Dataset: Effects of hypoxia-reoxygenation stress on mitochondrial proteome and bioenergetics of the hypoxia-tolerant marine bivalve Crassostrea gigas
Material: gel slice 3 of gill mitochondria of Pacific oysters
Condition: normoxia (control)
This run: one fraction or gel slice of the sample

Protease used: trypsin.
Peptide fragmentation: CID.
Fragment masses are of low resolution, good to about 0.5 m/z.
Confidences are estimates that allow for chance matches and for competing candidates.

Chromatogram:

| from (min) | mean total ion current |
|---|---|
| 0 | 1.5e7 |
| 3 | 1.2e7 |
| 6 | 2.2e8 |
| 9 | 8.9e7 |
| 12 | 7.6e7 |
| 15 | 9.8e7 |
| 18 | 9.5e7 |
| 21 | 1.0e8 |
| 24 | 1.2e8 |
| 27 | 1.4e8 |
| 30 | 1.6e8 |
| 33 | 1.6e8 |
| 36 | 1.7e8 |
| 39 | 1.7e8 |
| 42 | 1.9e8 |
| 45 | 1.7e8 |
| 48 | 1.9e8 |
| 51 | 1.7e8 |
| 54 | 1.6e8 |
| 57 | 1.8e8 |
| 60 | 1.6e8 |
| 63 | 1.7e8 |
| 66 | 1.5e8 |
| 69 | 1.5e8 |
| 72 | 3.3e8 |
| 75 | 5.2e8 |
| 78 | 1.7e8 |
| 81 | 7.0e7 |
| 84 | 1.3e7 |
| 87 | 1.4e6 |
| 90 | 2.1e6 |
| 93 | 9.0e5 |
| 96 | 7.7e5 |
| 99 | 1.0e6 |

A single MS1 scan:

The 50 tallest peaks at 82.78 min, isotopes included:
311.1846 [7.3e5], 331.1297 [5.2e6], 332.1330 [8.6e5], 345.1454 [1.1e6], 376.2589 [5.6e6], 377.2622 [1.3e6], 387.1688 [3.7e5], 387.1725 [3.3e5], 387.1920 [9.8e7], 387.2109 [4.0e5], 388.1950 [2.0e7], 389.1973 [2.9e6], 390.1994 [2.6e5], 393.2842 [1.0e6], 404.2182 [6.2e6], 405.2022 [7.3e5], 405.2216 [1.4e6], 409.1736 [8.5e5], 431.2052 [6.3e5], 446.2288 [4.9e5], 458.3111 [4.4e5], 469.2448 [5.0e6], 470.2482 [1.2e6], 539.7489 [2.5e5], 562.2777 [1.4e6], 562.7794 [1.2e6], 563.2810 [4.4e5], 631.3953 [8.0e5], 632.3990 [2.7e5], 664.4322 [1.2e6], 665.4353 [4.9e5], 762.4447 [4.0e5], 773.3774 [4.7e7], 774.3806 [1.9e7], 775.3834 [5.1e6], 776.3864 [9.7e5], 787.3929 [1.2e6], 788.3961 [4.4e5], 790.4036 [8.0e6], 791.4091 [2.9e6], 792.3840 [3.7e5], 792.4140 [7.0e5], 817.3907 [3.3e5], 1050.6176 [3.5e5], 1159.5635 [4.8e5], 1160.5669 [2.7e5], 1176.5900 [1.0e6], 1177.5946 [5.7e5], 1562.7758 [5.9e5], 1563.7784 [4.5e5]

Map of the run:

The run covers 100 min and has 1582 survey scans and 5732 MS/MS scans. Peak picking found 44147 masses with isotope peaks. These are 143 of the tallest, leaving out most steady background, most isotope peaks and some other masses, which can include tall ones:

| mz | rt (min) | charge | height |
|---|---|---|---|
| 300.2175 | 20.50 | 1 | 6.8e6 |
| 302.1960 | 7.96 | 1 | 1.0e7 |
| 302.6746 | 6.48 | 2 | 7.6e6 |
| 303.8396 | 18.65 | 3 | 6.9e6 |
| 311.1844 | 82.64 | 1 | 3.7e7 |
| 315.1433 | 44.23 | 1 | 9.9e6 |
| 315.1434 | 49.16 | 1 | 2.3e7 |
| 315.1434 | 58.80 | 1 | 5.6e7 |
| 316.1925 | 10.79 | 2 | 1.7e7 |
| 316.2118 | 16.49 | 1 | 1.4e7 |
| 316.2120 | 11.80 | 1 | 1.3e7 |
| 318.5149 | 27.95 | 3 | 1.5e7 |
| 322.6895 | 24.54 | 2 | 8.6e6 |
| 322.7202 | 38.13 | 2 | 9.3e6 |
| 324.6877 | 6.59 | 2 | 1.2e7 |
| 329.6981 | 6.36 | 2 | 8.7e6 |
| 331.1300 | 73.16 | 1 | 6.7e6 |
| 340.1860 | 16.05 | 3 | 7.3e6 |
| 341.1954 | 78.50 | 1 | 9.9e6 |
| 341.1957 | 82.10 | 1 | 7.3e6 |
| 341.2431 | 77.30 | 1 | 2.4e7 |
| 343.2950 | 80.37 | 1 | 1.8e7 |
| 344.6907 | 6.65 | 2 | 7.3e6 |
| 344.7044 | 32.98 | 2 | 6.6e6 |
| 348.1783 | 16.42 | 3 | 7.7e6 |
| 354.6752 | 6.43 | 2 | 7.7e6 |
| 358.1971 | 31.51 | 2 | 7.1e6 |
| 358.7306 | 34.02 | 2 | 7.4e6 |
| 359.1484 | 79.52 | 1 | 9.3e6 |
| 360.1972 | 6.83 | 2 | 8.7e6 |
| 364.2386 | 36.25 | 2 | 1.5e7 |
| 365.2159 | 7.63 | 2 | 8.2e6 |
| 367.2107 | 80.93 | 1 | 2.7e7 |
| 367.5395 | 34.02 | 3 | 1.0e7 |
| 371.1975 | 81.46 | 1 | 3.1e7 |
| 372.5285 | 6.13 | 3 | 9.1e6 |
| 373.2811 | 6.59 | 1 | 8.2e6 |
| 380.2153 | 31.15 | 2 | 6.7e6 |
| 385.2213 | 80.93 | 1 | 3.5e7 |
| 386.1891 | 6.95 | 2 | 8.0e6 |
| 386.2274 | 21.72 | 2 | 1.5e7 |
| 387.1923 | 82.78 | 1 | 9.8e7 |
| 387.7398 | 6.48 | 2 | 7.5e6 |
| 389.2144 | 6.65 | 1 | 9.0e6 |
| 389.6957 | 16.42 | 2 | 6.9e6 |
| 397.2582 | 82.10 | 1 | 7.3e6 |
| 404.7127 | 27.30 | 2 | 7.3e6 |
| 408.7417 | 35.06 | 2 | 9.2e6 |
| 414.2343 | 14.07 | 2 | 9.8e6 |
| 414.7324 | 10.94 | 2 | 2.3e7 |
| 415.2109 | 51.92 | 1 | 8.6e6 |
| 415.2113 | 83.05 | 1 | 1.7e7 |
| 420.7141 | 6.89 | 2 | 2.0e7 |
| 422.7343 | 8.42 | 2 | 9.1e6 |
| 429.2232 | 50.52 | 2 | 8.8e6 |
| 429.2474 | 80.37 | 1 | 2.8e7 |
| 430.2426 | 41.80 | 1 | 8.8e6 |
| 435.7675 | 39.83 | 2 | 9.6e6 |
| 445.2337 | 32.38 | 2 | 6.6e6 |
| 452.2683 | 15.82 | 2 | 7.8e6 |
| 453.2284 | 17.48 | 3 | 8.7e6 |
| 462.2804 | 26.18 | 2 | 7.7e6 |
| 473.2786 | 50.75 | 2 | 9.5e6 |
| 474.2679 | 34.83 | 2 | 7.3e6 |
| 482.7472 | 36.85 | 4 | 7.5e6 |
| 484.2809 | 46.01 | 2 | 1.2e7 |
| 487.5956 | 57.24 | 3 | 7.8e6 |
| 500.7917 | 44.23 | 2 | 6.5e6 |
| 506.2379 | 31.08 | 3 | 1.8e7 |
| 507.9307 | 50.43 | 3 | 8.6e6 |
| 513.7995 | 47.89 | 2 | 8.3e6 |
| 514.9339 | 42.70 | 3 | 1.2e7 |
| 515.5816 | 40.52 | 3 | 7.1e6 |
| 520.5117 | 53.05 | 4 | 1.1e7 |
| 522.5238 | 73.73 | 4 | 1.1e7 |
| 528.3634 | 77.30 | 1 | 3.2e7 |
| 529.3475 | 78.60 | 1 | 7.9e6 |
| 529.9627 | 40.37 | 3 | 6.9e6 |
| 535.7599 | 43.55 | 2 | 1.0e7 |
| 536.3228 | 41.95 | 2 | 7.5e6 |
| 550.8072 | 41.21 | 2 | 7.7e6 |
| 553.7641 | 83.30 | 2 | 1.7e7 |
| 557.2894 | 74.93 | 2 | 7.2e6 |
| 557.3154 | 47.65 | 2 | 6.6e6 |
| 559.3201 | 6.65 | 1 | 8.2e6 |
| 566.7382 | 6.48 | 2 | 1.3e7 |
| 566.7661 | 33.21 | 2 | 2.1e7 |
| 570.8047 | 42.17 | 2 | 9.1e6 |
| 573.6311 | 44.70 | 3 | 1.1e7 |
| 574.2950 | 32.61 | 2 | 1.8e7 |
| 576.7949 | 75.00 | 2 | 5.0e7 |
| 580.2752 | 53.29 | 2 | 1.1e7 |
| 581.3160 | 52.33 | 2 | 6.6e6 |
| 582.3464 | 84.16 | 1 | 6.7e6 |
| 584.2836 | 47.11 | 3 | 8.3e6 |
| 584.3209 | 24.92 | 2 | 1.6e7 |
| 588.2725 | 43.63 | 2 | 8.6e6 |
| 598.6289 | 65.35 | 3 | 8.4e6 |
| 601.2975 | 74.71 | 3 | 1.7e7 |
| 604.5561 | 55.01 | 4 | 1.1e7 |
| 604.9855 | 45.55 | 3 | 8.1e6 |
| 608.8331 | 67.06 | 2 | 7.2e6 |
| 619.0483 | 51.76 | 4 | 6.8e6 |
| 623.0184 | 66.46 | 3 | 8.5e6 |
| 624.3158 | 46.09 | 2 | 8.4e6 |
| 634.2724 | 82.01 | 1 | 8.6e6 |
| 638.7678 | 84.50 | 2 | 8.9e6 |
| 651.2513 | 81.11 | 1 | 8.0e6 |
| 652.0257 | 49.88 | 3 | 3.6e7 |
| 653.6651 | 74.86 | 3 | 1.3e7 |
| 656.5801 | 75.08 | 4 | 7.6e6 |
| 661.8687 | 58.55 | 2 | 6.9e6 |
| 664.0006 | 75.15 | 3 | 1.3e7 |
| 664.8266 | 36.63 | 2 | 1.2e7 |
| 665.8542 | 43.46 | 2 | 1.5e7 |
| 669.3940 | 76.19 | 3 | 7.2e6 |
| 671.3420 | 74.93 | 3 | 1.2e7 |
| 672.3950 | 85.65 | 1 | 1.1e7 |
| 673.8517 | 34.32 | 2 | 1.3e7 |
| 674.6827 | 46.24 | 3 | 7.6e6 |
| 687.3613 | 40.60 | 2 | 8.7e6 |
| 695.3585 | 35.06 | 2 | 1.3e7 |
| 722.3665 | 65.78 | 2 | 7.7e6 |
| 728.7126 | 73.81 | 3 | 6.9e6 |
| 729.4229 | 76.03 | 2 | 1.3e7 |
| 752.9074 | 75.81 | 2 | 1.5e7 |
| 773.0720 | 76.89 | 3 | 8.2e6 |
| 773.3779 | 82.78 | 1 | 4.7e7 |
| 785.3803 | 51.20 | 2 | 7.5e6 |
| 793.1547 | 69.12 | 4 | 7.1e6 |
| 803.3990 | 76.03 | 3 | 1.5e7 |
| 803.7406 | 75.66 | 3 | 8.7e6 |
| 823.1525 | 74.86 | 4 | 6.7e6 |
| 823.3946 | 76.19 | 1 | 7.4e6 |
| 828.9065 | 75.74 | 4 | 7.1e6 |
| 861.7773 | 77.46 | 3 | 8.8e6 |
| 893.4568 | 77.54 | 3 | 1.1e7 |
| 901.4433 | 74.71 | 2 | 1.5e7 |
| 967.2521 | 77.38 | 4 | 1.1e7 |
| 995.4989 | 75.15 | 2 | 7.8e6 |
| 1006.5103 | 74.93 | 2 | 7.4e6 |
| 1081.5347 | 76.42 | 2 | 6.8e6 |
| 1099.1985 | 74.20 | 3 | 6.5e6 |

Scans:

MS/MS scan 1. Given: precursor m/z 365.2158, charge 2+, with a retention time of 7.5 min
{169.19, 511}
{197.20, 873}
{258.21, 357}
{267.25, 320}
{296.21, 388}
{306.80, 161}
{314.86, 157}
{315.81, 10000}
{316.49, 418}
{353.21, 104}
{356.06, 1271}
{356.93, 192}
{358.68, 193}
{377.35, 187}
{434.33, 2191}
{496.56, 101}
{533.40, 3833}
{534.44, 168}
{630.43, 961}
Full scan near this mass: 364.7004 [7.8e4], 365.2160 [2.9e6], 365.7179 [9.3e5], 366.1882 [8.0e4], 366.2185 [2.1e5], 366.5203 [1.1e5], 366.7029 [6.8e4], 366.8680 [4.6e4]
Proposed sequence: VPVGTTR (98%)
Explained peaks:
434.33: y(4)
533.40: y(5)
267.25: y(5)++
630.43: y(6)
315.81: y(6)++
197.20: b(2)
296.21: b(3)
169.19: a(2)
356.06: parent-H2O++
534.44: y(5) 13C

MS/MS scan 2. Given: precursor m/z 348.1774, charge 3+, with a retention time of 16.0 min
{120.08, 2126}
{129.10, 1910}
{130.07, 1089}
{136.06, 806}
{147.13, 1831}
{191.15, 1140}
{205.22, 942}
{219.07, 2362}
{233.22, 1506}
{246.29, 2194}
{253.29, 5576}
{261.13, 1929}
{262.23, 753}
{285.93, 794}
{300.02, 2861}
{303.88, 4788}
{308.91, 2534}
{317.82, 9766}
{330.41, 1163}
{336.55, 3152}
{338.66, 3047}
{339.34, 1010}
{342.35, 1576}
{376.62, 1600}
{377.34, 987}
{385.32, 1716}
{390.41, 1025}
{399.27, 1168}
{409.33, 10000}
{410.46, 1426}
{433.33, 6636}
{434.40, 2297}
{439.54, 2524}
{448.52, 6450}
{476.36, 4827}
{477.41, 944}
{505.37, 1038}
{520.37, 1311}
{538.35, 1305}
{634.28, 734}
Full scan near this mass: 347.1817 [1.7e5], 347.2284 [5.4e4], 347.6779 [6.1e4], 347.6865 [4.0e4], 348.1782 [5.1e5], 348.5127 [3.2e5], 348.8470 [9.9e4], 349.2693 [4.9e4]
Proposed sequence: KEFDNYVK (98%)
Explained peaks:
147.13: y(1)
246.29: y(2)
409.33: y(3)
205.22: y(3)++
520.37: b(4)
634.28: b(5)
317.82: b(5)++
399.27: b(6)++
308.91: b(5)-H2O++
390.41: b(6)-H2O++
377.34: a(3)
342.35: parent-H2O+++
120.08: Imm-F
136.06: Imm-Y
410.46: y(3) 13C

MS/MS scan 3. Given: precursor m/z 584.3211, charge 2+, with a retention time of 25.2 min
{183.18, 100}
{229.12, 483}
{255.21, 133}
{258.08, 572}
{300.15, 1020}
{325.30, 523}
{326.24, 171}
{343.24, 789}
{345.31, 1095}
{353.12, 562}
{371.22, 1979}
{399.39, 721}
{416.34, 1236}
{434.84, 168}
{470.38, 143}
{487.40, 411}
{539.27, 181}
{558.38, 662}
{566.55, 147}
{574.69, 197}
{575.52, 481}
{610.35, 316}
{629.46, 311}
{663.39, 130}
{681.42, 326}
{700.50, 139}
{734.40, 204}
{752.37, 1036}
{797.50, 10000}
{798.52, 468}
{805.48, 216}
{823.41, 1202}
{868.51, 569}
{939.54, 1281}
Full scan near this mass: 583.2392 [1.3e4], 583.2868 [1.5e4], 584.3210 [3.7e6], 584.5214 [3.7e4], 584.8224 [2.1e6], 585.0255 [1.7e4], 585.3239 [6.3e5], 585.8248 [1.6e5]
Proposed sequence: LDAAPAAAAAPTK (99%)
Explained peaks:
345.31: y(3)
416.34: y(4)
487.40: y(5)
558.38: y(6)
629.46: y(7)
797.50: y(9)
868.51: y(10)
939.54: y(11)
229.12: b(2)
300.15: b(3)
371.22: b(4)
539.27: b(6)
610.35: b(7)
681.42: b(8)
752.37: b(9)
823.41: b(10)
353.12: b(4)-H2O
663.39: b(8)-H2O
734.40: b(9)-H2O
805.48: b(10)-H2O
343.24: a(4)
575.52: parent-H2O++
798.52: y(9) 13C

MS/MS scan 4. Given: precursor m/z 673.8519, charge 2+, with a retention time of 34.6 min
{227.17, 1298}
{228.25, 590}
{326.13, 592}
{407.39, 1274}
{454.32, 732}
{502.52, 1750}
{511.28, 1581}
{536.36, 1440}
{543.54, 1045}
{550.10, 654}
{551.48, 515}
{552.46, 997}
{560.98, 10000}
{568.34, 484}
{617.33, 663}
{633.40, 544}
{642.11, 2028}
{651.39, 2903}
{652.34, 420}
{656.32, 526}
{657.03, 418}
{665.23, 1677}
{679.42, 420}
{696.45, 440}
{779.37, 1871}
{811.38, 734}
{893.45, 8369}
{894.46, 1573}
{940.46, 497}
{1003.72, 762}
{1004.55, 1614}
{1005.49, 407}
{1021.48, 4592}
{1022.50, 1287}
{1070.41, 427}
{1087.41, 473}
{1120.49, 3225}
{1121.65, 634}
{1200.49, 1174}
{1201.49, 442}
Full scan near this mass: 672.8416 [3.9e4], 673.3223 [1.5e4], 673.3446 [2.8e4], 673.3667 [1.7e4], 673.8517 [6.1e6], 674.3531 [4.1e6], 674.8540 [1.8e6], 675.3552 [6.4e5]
Proposed sequence: LLVQNQDEM(ox)LK (99%)
Explained peaks:
407.39: y(3)
536.36: y(4)
651.39: y(5)
779.37: y(6)
893.45: y(7)
1021.48: y(8)
511.28: y(8)++
1120.49: y(9)
560.98: y(9)++
617.33: y(10)++
227.17: b(2)
454.32: b(4)
568.34: b(5)
696.45: b(6)
811.38: b(7)
940.46: b(8)
1087.41: b(9)
1200.49: b(10)
633.40: y(5)-H2O
1004.55: y(8)-NH3
502.52: y(8)-H2O++
551.48: b(5)-NH3
679.42: b(6)-NH3
1070.41: b(9)-NH3
652.34: y(5) 13C
894.46: y(7) 13C
1005.49: y(8)-NH3 13C
1022.50: y(8) 13C
1121.65: y(9) 13C
1201.49: b(10) 13C

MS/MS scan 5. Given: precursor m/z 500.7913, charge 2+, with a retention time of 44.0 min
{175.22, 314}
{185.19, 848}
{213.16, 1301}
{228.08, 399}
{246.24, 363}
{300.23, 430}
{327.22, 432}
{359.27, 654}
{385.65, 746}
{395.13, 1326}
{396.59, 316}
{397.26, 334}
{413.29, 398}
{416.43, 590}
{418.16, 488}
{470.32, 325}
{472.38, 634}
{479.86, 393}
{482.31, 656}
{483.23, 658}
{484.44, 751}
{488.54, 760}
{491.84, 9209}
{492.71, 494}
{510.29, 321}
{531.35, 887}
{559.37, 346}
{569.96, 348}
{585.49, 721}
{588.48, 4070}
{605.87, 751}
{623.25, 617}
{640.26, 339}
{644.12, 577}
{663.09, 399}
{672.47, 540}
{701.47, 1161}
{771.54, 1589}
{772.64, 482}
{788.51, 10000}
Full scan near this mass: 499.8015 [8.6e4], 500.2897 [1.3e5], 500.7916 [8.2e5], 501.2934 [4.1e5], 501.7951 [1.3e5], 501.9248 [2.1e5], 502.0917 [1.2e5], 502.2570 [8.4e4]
Proposed sequence: VLSIGDGIAR (99%)
Explained peaks:
175.22: y(1)
246.24: y(2)
359.27: y(3)
416.43: y(4)
531.35: y(5)
588.48: y(6)
701.47: y(7)
788.51: y(8)
213.16: b(2)
300.23: b(3)
413.29: b(4)
470.32: b(5)
585.49: b(6)
771.54: y(8)-NH3
185.19: a(2)
395.13: y(8)++ or b(4)-H2O
491.84: parent-H2O++
772.64: y(8)-NH3 13C

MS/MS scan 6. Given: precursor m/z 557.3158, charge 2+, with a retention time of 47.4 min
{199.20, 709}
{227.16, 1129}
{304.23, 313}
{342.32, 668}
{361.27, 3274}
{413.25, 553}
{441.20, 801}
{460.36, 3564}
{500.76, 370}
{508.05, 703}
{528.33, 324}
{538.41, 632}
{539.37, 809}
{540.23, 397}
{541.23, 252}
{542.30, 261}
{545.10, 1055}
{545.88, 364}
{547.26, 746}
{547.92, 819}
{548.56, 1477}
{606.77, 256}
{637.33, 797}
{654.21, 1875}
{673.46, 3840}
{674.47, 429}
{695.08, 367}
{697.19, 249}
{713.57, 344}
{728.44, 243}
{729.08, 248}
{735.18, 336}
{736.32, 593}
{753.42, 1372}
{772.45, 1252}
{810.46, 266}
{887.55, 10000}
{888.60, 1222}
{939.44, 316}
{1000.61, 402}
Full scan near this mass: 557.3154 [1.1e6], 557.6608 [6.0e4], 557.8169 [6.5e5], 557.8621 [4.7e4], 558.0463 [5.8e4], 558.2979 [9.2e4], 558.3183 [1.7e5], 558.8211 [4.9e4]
Proposed sequence: ILDVNVVGER (99%)
Explained peaks:
304.23: y(2)
361.27: y(3)
460.36: y(4)
673.46: y(6)
772.45: y(7)
887.55: y(8)
1000.61: y(9)
500.76: y(9)++
227.16: b(2)
342.32: b(3)
441.20: b(4)
753.42: b(7)
810.46: b(8)
939.44: b(9)
542.30: y(5)-NH3
538.41: b(5)-NH3
637.33: b(6)-NH3
199.20: a(2)
413.25: a(4)
548.56: parent-H2O++
674.47: y(6) 13C
888.60: y(8) 13C

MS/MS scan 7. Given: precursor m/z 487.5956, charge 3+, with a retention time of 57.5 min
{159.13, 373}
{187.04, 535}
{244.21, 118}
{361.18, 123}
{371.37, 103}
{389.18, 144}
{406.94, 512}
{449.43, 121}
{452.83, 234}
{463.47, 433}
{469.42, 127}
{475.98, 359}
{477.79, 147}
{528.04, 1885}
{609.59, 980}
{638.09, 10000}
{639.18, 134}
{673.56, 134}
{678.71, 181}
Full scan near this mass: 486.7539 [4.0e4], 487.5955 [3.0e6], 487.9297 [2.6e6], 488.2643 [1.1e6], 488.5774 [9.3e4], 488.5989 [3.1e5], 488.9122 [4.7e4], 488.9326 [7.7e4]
Proposed sequence: DAGYEIALDRLPK (99%)
Explained peaks:
463.47: y(8)++
528.04: y(9)++
638.09: y(11)++
187.04: b(2)
159.13: a(2)
609.59: y(10)++ or b(11)++

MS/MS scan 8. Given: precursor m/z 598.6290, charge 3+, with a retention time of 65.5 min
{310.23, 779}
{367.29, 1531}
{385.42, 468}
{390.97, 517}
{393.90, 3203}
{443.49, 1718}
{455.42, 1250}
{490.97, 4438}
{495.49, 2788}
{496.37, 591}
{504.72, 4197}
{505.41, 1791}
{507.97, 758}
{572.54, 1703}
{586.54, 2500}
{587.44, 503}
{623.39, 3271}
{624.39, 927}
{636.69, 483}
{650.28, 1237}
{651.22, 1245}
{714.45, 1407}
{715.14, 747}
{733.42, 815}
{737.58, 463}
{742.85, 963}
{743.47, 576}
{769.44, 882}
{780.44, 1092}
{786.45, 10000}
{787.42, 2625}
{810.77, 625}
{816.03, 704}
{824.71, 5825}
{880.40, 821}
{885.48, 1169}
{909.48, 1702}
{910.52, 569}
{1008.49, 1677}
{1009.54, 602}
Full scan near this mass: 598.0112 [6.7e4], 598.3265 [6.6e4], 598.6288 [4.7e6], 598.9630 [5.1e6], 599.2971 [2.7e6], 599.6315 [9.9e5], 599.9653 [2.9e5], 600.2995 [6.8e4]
Proposed sequence: FKDIFEEVYQQGYK (99%)
Explained peaks:
310.23: y(2)
367.29: y(3)
623.39: y(5)
786.45: y(6)
393.90: y(6)++
885.48: y(7)
443.49: y(7)++
507.97: y(8)++
572.54: y(9)++
780.44: b(6)
390.97: b(6)++
909.48: b(7)
455.42: b(7)++
1008.49: b(8)
504.72: b(8)++
586.54: b(9)++
650.28: b(10)++
714.45: b(11)++
742.85: b(12)++
824.71: b(13)++
769.44: y(6)-NH3
624.39: y(5) 13C
787.42: y(6) 13C
910.52: b(7) 13C
1009.54: b(8) 13C

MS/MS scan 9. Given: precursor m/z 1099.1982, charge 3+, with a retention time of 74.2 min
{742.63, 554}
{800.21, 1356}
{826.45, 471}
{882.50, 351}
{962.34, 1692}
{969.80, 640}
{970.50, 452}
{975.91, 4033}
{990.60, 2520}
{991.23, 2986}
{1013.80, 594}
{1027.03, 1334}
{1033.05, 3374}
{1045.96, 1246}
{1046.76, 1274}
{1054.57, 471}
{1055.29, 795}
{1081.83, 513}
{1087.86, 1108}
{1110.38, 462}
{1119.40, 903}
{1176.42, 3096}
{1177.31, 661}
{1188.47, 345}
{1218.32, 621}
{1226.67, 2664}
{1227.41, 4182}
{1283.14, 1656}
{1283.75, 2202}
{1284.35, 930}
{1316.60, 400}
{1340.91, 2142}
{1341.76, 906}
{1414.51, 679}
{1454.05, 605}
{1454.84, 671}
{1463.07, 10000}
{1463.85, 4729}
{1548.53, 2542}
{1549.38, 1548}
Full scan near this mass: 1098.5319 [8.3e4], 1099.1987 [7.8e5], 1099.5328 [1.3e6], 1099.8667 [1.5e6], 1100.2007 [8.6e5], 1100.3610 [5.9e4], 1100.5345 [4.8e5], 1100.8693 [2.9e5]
Proposed sequence: TVGNPFDLTNEQGPQVDQEQTDKIMSYIK (99%)
Explained peaks:
882.50: y(7)
1226.67: y(10)
742.63: y(12)++
990.60: y(17)++
1054.57: y(18)++
1119.40: y(19)++
1176.42: y(20)++
1283.14: y(22)++
1340.91: y(23)++
1414.51: y(24)++
1463.07: y(25)++
975.91: y(25)+++
1013.80: y(26)+++
1548.53: y(27)++
1188.47: b(11)
1316.60: b(12)
826.45: b(8)-H2O
800.21: b(15)++ or y(13)++
962.34: y(16)++ or b(18)-H2O++
1045.96: y(18)-NH3++ or y(18)-H2O++

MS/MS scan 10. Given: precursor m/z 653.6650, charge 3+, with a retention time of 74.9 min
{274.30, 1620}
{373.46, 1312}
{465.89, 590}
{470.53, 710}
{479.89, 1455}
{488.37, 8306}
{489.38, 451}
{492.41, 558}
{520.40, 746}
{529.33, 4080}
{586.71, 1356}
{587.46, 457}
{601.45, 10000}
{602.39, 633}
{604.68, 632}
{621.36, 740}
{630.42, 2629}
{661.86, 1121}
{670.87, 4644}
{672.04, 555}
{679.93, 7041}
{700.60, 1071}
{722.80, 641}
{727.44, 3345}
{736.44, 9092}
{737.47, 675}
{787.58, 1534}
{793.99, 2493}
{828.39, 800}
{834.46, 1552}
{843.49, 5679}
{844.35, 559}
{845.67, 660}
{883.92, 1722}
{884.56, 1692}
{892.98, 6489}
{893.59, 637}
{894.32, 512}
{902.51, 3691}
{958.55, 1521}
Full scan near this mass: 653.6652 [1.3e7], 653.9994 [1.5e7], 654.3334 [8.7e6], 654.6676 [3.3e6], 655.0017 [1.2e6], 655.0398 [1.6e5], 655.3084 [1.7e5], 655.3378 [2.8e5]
Proposed sequence: GHYTEGAELVDSVLDVVR (99%)
Explained peaks:
274.30: y(2)
373.46: y(3)
488.37: y(4)
601.45: y(5)
700.60: y(6)
787.58: y(7)
902.51: y(8)
958.55: b(9)
479.89: b(9)++
529.33: b(10)++
586.71: b(11)++
630.42: b(12)++
679.93: b(13)++
736.44: b(14)++
793.99: b(15)++
843.49: b(16)++
892.98: b(17)++
492.41: y(9)-H2O++
520.40: b(10)-H2O++
621.36: b(12)-H2O++
670.87: b(13)-H2O++
727.44: b(14)-H2O++
834.46: b(16)-H2O++
489.38: y(4) 13C
602.39: y(5) 13C

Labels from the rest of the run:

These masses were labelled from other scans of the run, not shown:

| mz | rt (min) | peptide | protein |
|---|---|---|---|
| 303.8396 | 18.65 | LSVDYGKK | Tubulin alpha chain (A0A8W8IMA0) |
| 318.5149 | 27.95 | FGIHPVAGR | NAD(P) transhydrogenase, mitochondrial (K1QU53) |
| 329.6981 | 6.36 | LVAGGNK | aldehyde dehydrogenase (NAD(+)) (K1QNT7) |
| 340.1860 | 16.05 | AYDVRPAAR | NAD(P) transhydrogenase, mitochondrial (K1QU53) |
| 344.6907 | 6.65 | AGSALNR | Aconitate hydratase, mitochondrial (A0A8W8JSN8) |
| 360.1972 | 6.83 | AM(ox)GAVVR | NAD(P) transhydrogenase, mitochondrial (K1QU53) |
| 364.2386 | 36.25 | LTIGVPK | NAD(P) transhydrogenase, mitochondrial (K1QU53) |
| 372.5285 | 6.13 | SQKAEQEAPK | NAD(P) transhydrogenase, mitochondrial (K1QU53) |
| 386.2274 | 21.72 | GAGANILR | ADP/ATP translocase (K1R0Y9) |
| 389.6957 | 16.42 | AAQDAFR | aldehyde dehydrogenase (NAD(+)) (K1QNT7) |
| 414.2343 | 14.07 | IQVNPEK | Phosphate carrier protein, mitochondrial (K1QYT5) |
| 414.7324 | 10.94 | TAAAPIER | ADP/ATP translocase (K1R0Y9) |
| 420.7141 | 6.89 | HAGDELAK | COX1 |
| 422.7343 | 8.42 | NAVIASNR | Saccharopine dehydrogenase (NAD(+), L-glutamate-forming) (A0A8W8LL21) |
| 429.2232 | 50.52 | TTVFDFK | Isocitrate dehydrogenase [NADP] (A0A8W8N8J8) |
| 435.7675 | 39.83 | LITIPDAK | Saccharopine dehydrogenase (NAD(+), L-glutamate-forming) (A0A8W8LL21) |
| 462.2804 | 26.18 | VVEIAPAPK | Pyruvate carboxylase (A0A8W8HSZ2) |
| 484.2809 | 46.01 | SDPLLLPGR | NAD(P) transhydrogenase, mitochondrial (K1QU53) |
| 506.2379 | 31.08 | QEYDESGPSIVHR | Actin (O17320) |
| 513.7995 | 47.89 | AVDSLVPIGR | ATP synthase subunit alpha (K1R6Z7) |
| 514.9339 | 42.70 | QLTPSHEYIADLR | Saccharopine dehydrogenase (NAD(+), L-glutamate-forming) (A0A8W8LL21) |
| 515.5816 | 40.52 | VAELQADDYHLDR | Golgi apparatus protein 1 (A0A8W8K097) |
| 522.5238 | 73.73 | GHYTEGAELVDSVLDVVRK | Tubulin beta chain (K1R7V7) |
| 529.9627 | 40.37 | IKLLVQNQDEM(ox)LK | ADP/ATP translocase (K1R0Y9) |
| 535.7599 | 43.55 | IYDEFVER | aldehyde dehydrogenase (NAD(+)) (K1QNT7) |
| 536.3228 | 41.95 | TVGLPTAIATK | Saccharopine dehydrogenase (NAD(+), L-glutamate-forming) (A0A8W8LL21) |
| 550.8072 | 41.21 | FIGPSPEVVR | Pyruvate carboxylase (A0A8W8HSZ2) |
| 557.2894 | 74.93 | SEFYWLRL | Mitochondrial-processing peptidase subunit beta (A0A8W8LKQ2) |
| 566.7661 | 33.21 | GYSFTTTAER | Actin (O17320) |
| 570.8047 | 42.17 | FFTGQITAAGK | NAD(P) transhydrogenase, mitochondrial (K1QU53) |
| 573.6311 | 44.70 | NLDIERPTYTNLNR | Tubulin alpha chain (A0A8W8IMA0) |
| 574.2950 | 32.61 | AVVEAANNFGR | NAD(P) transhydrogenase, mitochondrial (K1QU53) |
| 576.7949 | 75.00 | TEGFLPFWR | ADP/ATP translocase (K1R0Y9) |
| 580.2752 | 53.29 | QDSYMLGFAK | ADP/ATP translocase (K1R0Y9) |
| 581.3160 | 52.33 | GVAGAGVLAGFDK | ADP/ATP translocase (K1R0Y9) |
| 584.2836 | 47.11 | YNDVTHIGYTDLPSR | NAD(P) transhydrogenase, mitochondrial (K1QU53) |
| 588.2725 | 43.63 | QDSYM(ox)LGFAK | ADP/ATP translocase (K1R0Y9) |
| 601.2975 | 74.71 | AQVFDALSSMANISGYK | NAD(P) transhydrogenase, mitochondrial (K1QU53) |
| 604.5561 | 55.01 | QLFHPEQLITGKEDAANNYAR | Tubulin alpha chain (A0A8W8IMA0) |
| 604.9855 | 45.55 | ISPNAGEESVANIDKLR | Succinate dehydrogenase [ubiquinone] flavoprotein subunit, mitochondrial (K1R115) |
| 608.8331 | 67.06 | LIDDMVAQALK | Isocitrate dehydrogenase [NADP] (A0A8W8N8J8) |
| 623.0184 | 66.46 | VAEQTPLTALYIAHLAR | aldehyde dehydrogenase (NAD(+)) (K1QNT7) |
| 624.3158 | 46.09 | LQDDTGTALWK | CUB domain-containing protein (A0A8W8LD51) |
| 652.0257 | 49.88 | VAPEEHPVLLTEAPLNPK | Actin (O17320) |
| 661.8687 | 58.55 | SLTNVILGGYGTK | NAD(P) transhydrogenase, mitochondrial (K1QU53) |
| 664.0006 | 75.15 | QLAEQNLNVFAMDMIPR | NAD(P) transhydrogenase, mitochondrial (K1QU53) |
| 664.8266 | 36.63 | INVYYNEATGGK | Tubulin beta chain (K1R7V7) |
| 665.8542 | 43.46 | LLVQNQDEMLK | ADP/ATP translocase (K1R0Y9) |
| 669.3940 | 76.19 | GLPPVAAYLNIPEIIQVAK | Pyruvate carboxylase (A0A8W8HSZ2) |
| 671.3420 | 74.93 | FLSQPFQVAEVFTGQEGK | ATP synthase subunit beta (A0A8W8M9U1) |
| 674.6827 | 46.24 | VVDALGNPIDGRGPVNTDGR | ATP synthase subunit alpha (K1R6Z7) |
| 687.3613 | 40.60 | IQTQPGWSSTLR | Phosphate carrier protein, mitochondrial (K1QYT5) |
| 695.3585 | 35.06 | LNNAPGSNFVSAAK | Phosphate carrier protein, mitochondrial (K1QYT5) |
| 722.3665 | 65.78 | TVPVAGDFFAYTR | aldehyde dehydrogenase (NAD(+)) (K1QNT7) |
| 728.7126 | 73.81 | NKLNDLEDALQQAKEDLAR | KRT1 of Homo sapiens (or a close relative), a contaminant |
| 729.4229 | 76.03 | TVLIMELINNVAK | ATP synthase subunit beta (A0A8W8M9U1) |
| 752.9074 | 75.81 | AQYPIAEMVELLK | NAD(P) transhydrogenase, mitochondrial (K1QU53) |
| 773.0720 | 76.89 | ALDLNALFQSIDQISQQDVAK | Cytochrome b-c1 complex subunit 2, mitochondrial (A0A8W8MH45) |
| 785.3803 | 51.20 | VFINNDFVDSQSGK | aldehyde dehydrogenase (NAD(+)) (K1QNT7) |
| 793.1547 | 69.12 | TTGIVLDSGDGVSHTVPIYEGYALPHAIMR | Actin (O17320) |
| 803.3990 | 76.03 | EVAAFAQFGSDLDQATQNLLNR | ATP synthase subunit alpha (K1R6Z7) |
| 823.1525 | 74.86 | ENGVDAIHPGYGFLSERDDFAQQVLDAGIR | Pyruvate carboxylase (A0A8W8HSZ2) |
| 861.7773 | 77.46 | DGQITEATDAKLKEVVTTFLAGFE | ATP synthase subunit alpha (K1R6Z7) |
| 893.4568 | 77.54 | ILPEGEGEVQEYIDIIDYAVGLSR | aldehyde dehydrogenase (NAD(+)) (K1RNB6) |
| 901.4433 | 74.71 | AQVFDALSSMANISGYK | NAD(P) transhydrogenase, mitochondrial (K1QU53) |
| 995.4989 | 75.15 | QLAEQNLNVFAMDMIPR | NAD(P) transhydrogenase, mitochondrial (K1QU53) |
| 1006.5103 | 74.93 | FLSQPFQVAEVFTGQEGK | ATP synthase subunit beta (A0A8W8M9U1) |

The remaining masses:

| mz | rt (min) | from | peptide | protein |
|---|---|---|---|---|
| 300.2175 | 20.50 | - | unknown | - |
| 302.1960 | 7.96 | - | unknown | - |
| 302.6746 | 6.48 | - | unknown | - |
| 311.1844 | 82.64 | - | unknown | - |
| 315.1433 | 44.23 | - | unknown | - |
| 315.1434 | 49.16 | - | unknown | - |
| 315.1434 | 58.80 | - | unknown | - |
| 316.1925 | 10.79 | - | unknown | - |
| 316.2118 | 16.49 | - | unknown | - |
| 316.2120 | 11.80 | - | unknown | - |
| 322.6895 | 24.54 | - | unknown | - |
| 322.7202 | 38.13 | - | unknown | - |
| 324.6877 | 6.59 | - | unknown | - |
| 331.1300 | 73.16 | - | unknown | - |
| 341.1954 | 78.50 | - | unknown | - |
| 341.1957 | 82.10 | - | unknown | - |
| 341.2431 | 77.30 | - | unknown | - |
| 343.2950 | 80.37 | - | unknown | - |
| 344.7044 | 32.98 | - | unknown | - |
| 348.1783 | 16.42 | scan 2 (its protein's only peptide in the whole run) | KEFDNYVK | Dynein heavy chain, cytoplasmic (K1QHK9) (rests on one peptide) |
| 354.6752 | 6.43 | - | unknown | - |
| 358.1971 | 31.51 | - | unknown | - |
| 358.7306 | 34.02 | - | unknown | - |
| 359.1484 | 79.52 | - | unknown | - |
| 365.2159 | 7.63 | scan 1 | VPVGTTR | ATP synthase subunit b (A0A8W8J0D1) |
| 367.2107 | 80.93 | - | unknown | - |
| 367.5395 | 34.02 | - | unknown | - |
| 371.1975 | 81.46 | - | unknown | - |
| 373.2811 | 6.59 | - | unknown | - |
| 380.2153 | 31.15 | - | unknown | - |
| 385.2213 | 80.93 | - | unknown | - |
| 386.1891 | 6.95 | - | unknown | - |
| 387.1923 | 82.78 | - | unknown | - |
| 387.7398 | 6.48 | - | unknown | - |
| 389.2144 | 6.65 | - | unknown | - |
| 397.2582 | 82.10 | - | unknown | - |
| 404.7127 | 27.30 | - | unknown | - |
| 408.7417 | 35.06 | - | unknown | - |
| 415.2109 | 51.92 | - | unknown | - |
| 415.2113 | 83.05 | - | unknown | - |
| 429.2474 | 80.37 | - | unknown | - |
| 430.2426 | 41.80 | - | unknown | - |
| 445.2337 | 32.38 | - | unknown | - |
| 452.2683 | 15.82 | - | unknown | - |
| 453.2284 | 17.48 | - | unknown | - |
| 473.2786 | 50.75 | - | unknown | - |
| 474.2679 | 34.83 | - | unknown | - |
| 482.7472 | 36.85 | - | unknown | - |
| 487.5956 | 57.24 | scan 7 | DAGYEIALDRLPK | Saccharopine dehydrogenase (NAD(+), L-glutamate-forming) (A0A8W8LL21) |
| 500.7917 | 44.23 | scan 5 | VLSIGDGIAR | ATP synthase subunit alpha (K1R6Z7) |
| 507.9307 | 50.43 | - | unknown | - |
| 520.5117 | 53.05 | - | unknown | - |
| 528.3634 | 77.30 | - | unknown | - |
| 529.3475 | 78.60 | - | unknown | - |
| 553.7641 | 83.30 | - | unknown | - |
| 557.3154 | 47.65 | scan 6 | ILDVNVVGER | ATP synthase subunit beta (A0A8W8M9U1) |
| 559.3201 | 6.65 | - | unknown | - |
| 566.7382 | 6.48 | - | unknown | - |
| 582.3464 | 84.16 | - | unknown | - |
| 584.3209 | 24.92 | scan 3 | LDAAPAAAAAPTK | NAD(P) transhydrogenase, mitochondrial (K1QU53) |
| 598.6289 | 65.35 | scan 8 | FKDIFEEVYQQGYK | Isocitrate dehydrogenase [NADP] (A0A8W8N8J8) |
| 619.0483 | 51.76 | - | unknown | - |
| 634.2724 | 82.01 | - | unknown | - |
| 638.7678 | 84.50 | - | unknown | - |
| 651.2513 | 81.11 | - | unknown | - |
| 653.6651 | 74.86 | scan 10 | GHYTEGAELVDSVLDVVR | Tubulin beta chain (K1R7V7) |
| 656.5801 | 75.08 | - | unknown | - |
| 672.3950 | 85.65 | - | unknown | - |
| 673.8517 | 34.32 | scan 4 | LLVQNQDEM(ox)LK | ADP/ATP translocase (K1R0Y9) |
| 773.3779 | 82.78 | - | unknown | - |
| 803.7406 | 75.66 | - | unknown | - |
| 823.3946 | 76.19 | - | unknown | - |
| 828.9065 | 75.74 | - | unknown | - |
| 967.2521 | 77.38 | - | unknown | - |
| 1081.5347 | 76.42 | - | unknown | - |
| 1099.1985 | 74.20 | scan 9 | TVGNPFDLTNEQGPQVDQEQTDKIMSYIK | aldehyde dehydrogenase (NAD(+)) (K1QNT7) |

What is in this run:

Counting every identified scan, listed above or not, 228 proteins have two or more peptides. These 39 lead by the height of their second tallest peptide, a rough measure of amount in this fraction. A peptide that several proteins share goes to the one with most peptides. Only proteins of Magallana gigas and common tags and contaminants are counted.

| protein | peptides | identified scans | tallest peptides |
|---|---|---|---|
| ADP/ATP translocase (CGI_10025401, K1R0Y9, Magallana gigas) | 17 | 76 | 5.0e7 2.3e7 1.5e7 |
| Actin (O17320, Magallana gigas) | 31 | 86 | 3.6e7 2.1e7 1.8e7 |
| NAD(P) transhydrogenase, mitochondrial (CGI_10012611, K1QU53, Magallana gigas) | 41 | 122 | 1.8e7 1.7e7 1.6e7 |
| Tubulin beta chain (CGI_10012330, K1R7V7, Magallana gigas) | 24 | 71 | 1.3e7 1.2e7 1.1e7 |
| ATP synthase subunit beta (A0A8W8M9U1, Magallana gigas) | 25 | 51 | 1.3e7 1.2e7 6.6e6 |
| Tubulin alpha chain (A0A8W8IMA0, Magallana gigas) | 17 | 43 | 1.3e7 1.1e7 1.1e7 |
| Phosphate carrier protein, mitochondrial (CGI_10012871, K1QYT5, Magallana gigas) | 10 | 21 | 1.3e7 9.8e6 8.7e6 |
| Saccharopine dehydrogenase (NAD(+), L-glutamate-forming) (A0A8W8LL21, Magallana gigas) | 43 | 72 | 1.2e7 9.6e6 9.1e6 |
| ATP synthase subunit alpha (CGI_10024501, K1R6Z7, Magallana gigas) | 30 | 46 | 1.5e7 8.8e6 8.3e6 |
| Isocitrate dehydrogenase [NADP] (A0A8W8N8J8, Magallana gigas) | 26 | 57 | 8.8e6 8.7e6 8.4e6 |
| aldehyde dehydrogenase (NAD(+)) (CGI_10012671, K1QNT7, Magallana gigas) | 25 | 45 | 1.0e7 8.7e6 8.5e6 |
| CUB domain-containing protein (A0A8W8LD51, Magallana gigas) | 4 | 5 | 1.1e7 8.4e6 4.3e6 |
| Pyruvate carboxylase (A0A8W8HSZ2, Magallana gigas) | 48 | 90 | 7.7e6 7.7e6 7.2e6 |
| ATP synthase subunit b (A0A8W8J0D1, Magallana gigas) | 22 | 41 | 8.2e6 5.6e6 4.8e6 |
| Aconitate hydratase, mitochondrial (A0A8W8JSN8, Magallana gigas) | 26 | 38 | 7.3e6 5.4e6 5.3e6 |
| Voltage-dependent anion-selective channel protein 2 (CGI_10008722, K1QXY2, Magallana gigas) | 13 | 19 | 5.9e6 5.4e6 4.5e6 |
| Succinate-semialdehyde dehydrogenase, mitochondrial (CGI_10008392, K1PV02, Magallana gigas) | 23 | 34 | 6.1e6 5.3e6 4.5e6 |
| Keratin, type II cytoskeletal 1 (KRT1, P04264, Homo sapiens), a common contaminant | 20 | 25 | 6.9e6 5.2e6 3.2e6 |
| Sodium/potassium-transporting ATPase subunit alpha (CGI_10005591, K1R0L4, Magallana gigas) | 36 | 57 | 5.2e6 5.1e6 4.8e6 |
| Cytochrome c oxidase subunit 1 (COX1, A0A0G2R554, Magallana gigas) | 3 | 6 | 2.0e7 5.0e6 4.3e6 |
| Transglutaminase-like domain-containing protein (A0A8W8ILL9, Magallana gigas) | 24 | 35 | 6.3e6 4.7e6 4.1e6 |
| Calponin-homology (CH) domain-containing protein (A0A8W8IQJ7, Magallana gigas) | 22 | 28 | 4.9e6 4.7e6 4.6e6 |
| Filamin-B (A0A8W8IRX2, Magallana gigas) | 15 | 19 | 5.2e6 4.7e6 3.6e6 |
| Propionyl-CoA carboxylase beta chain, mitochondrial (CGI_10018049, K1RNB5, Magallana gigas) | 10 | 14 | 5.1e6 4.4e6 2.1e6 |
| Succinate dehydrogenase [ubiquinone] flavoprotein subunit, mitochondrial (CGI_10022522, K1R115, Magallana gigas) | 20 | 28 | 8.1e6 4.1e6 3.8e6 |
| methylmalonate-semialdehyde dehydrogenase (CoA acylating) (CGI_10016140, K1R252, Magallana gigas) | 17 | 32 | 5.2e6 3.9e6 3.7e6 |
| Golgi apparatus protein 1 (A0A8W8K097, Magallana gigas) | 12 | 19 | 7.1e6 3.9e6 3.0e6 |
| glutamate dehydrogenase [NAD(P)(+)] (CGI_10017227, K1QRQ2, Magallana gigas) | 18 | 28 | 5.5e6 3.8e6 3.7e6 |
| Cytochrome c oxidase subunit 2 (COX2, A0A0G2R561, Magallana gigas) | 2 | 2 | 4.6e6 3.8e6 |
| aldehyde dehydrogenase (NAD(+)) (CGI_10015523, K1RNB6, Magallana gigas) | 18 | 22 | 1.1e7 3.7e6 3.2e6 |
| Mitochondrial-processing peptidase subunit beta (A0A8W8LKQ2, Magallana gigas) | 20 | 26 | 7.2e6 3.6e6 2.9e6 |
| Neural cell adhesion molecule 1 (A0A8W8L5W6, Magallana gigas) | 26 | 47 | 4.8e6 3.5e6 3.4e6 |
| Lethal(2) giant larvae-like protein 1 (CGI_10007347, K1PU46, Magallana gigas) | 11 | 11 | 5.4e6 3.4e6 2.7e6 |
| Heat shock protein 60 (A0A8W8MC43, Magallana gigas) | 12 | 14 | 5.9e6 3.3e6 3.2e6 |
| Polyubiquitin (Q75W47, Magallana gigas) | 4 | 9 | 4.6e6 3.3e6 1.1e6 |
| Trifunctional enzyme subunit alpha, mitochondrial (CGI_10023439, K1QSX8, Magallana gigas) | 21 | 29 | 3.7e6 3.1e6 3.0e6 |
| Citrate synthase (A0A8W8MUL8, Magallana gigas) | 15 | 22 | 5.0e6 3.1e6 2.8e6 |
| Fibropellin-1 (A0A8W8MEQ3, Magallana gigas) | 13 | 19 | 4.2e6 3.1e6 2.9e6 |
| EGF-like domain-containing protein (A0A8W8MS51, Magallana gigas) | 14 | 18 | 4.0e6 3.0e6 2.3e6 |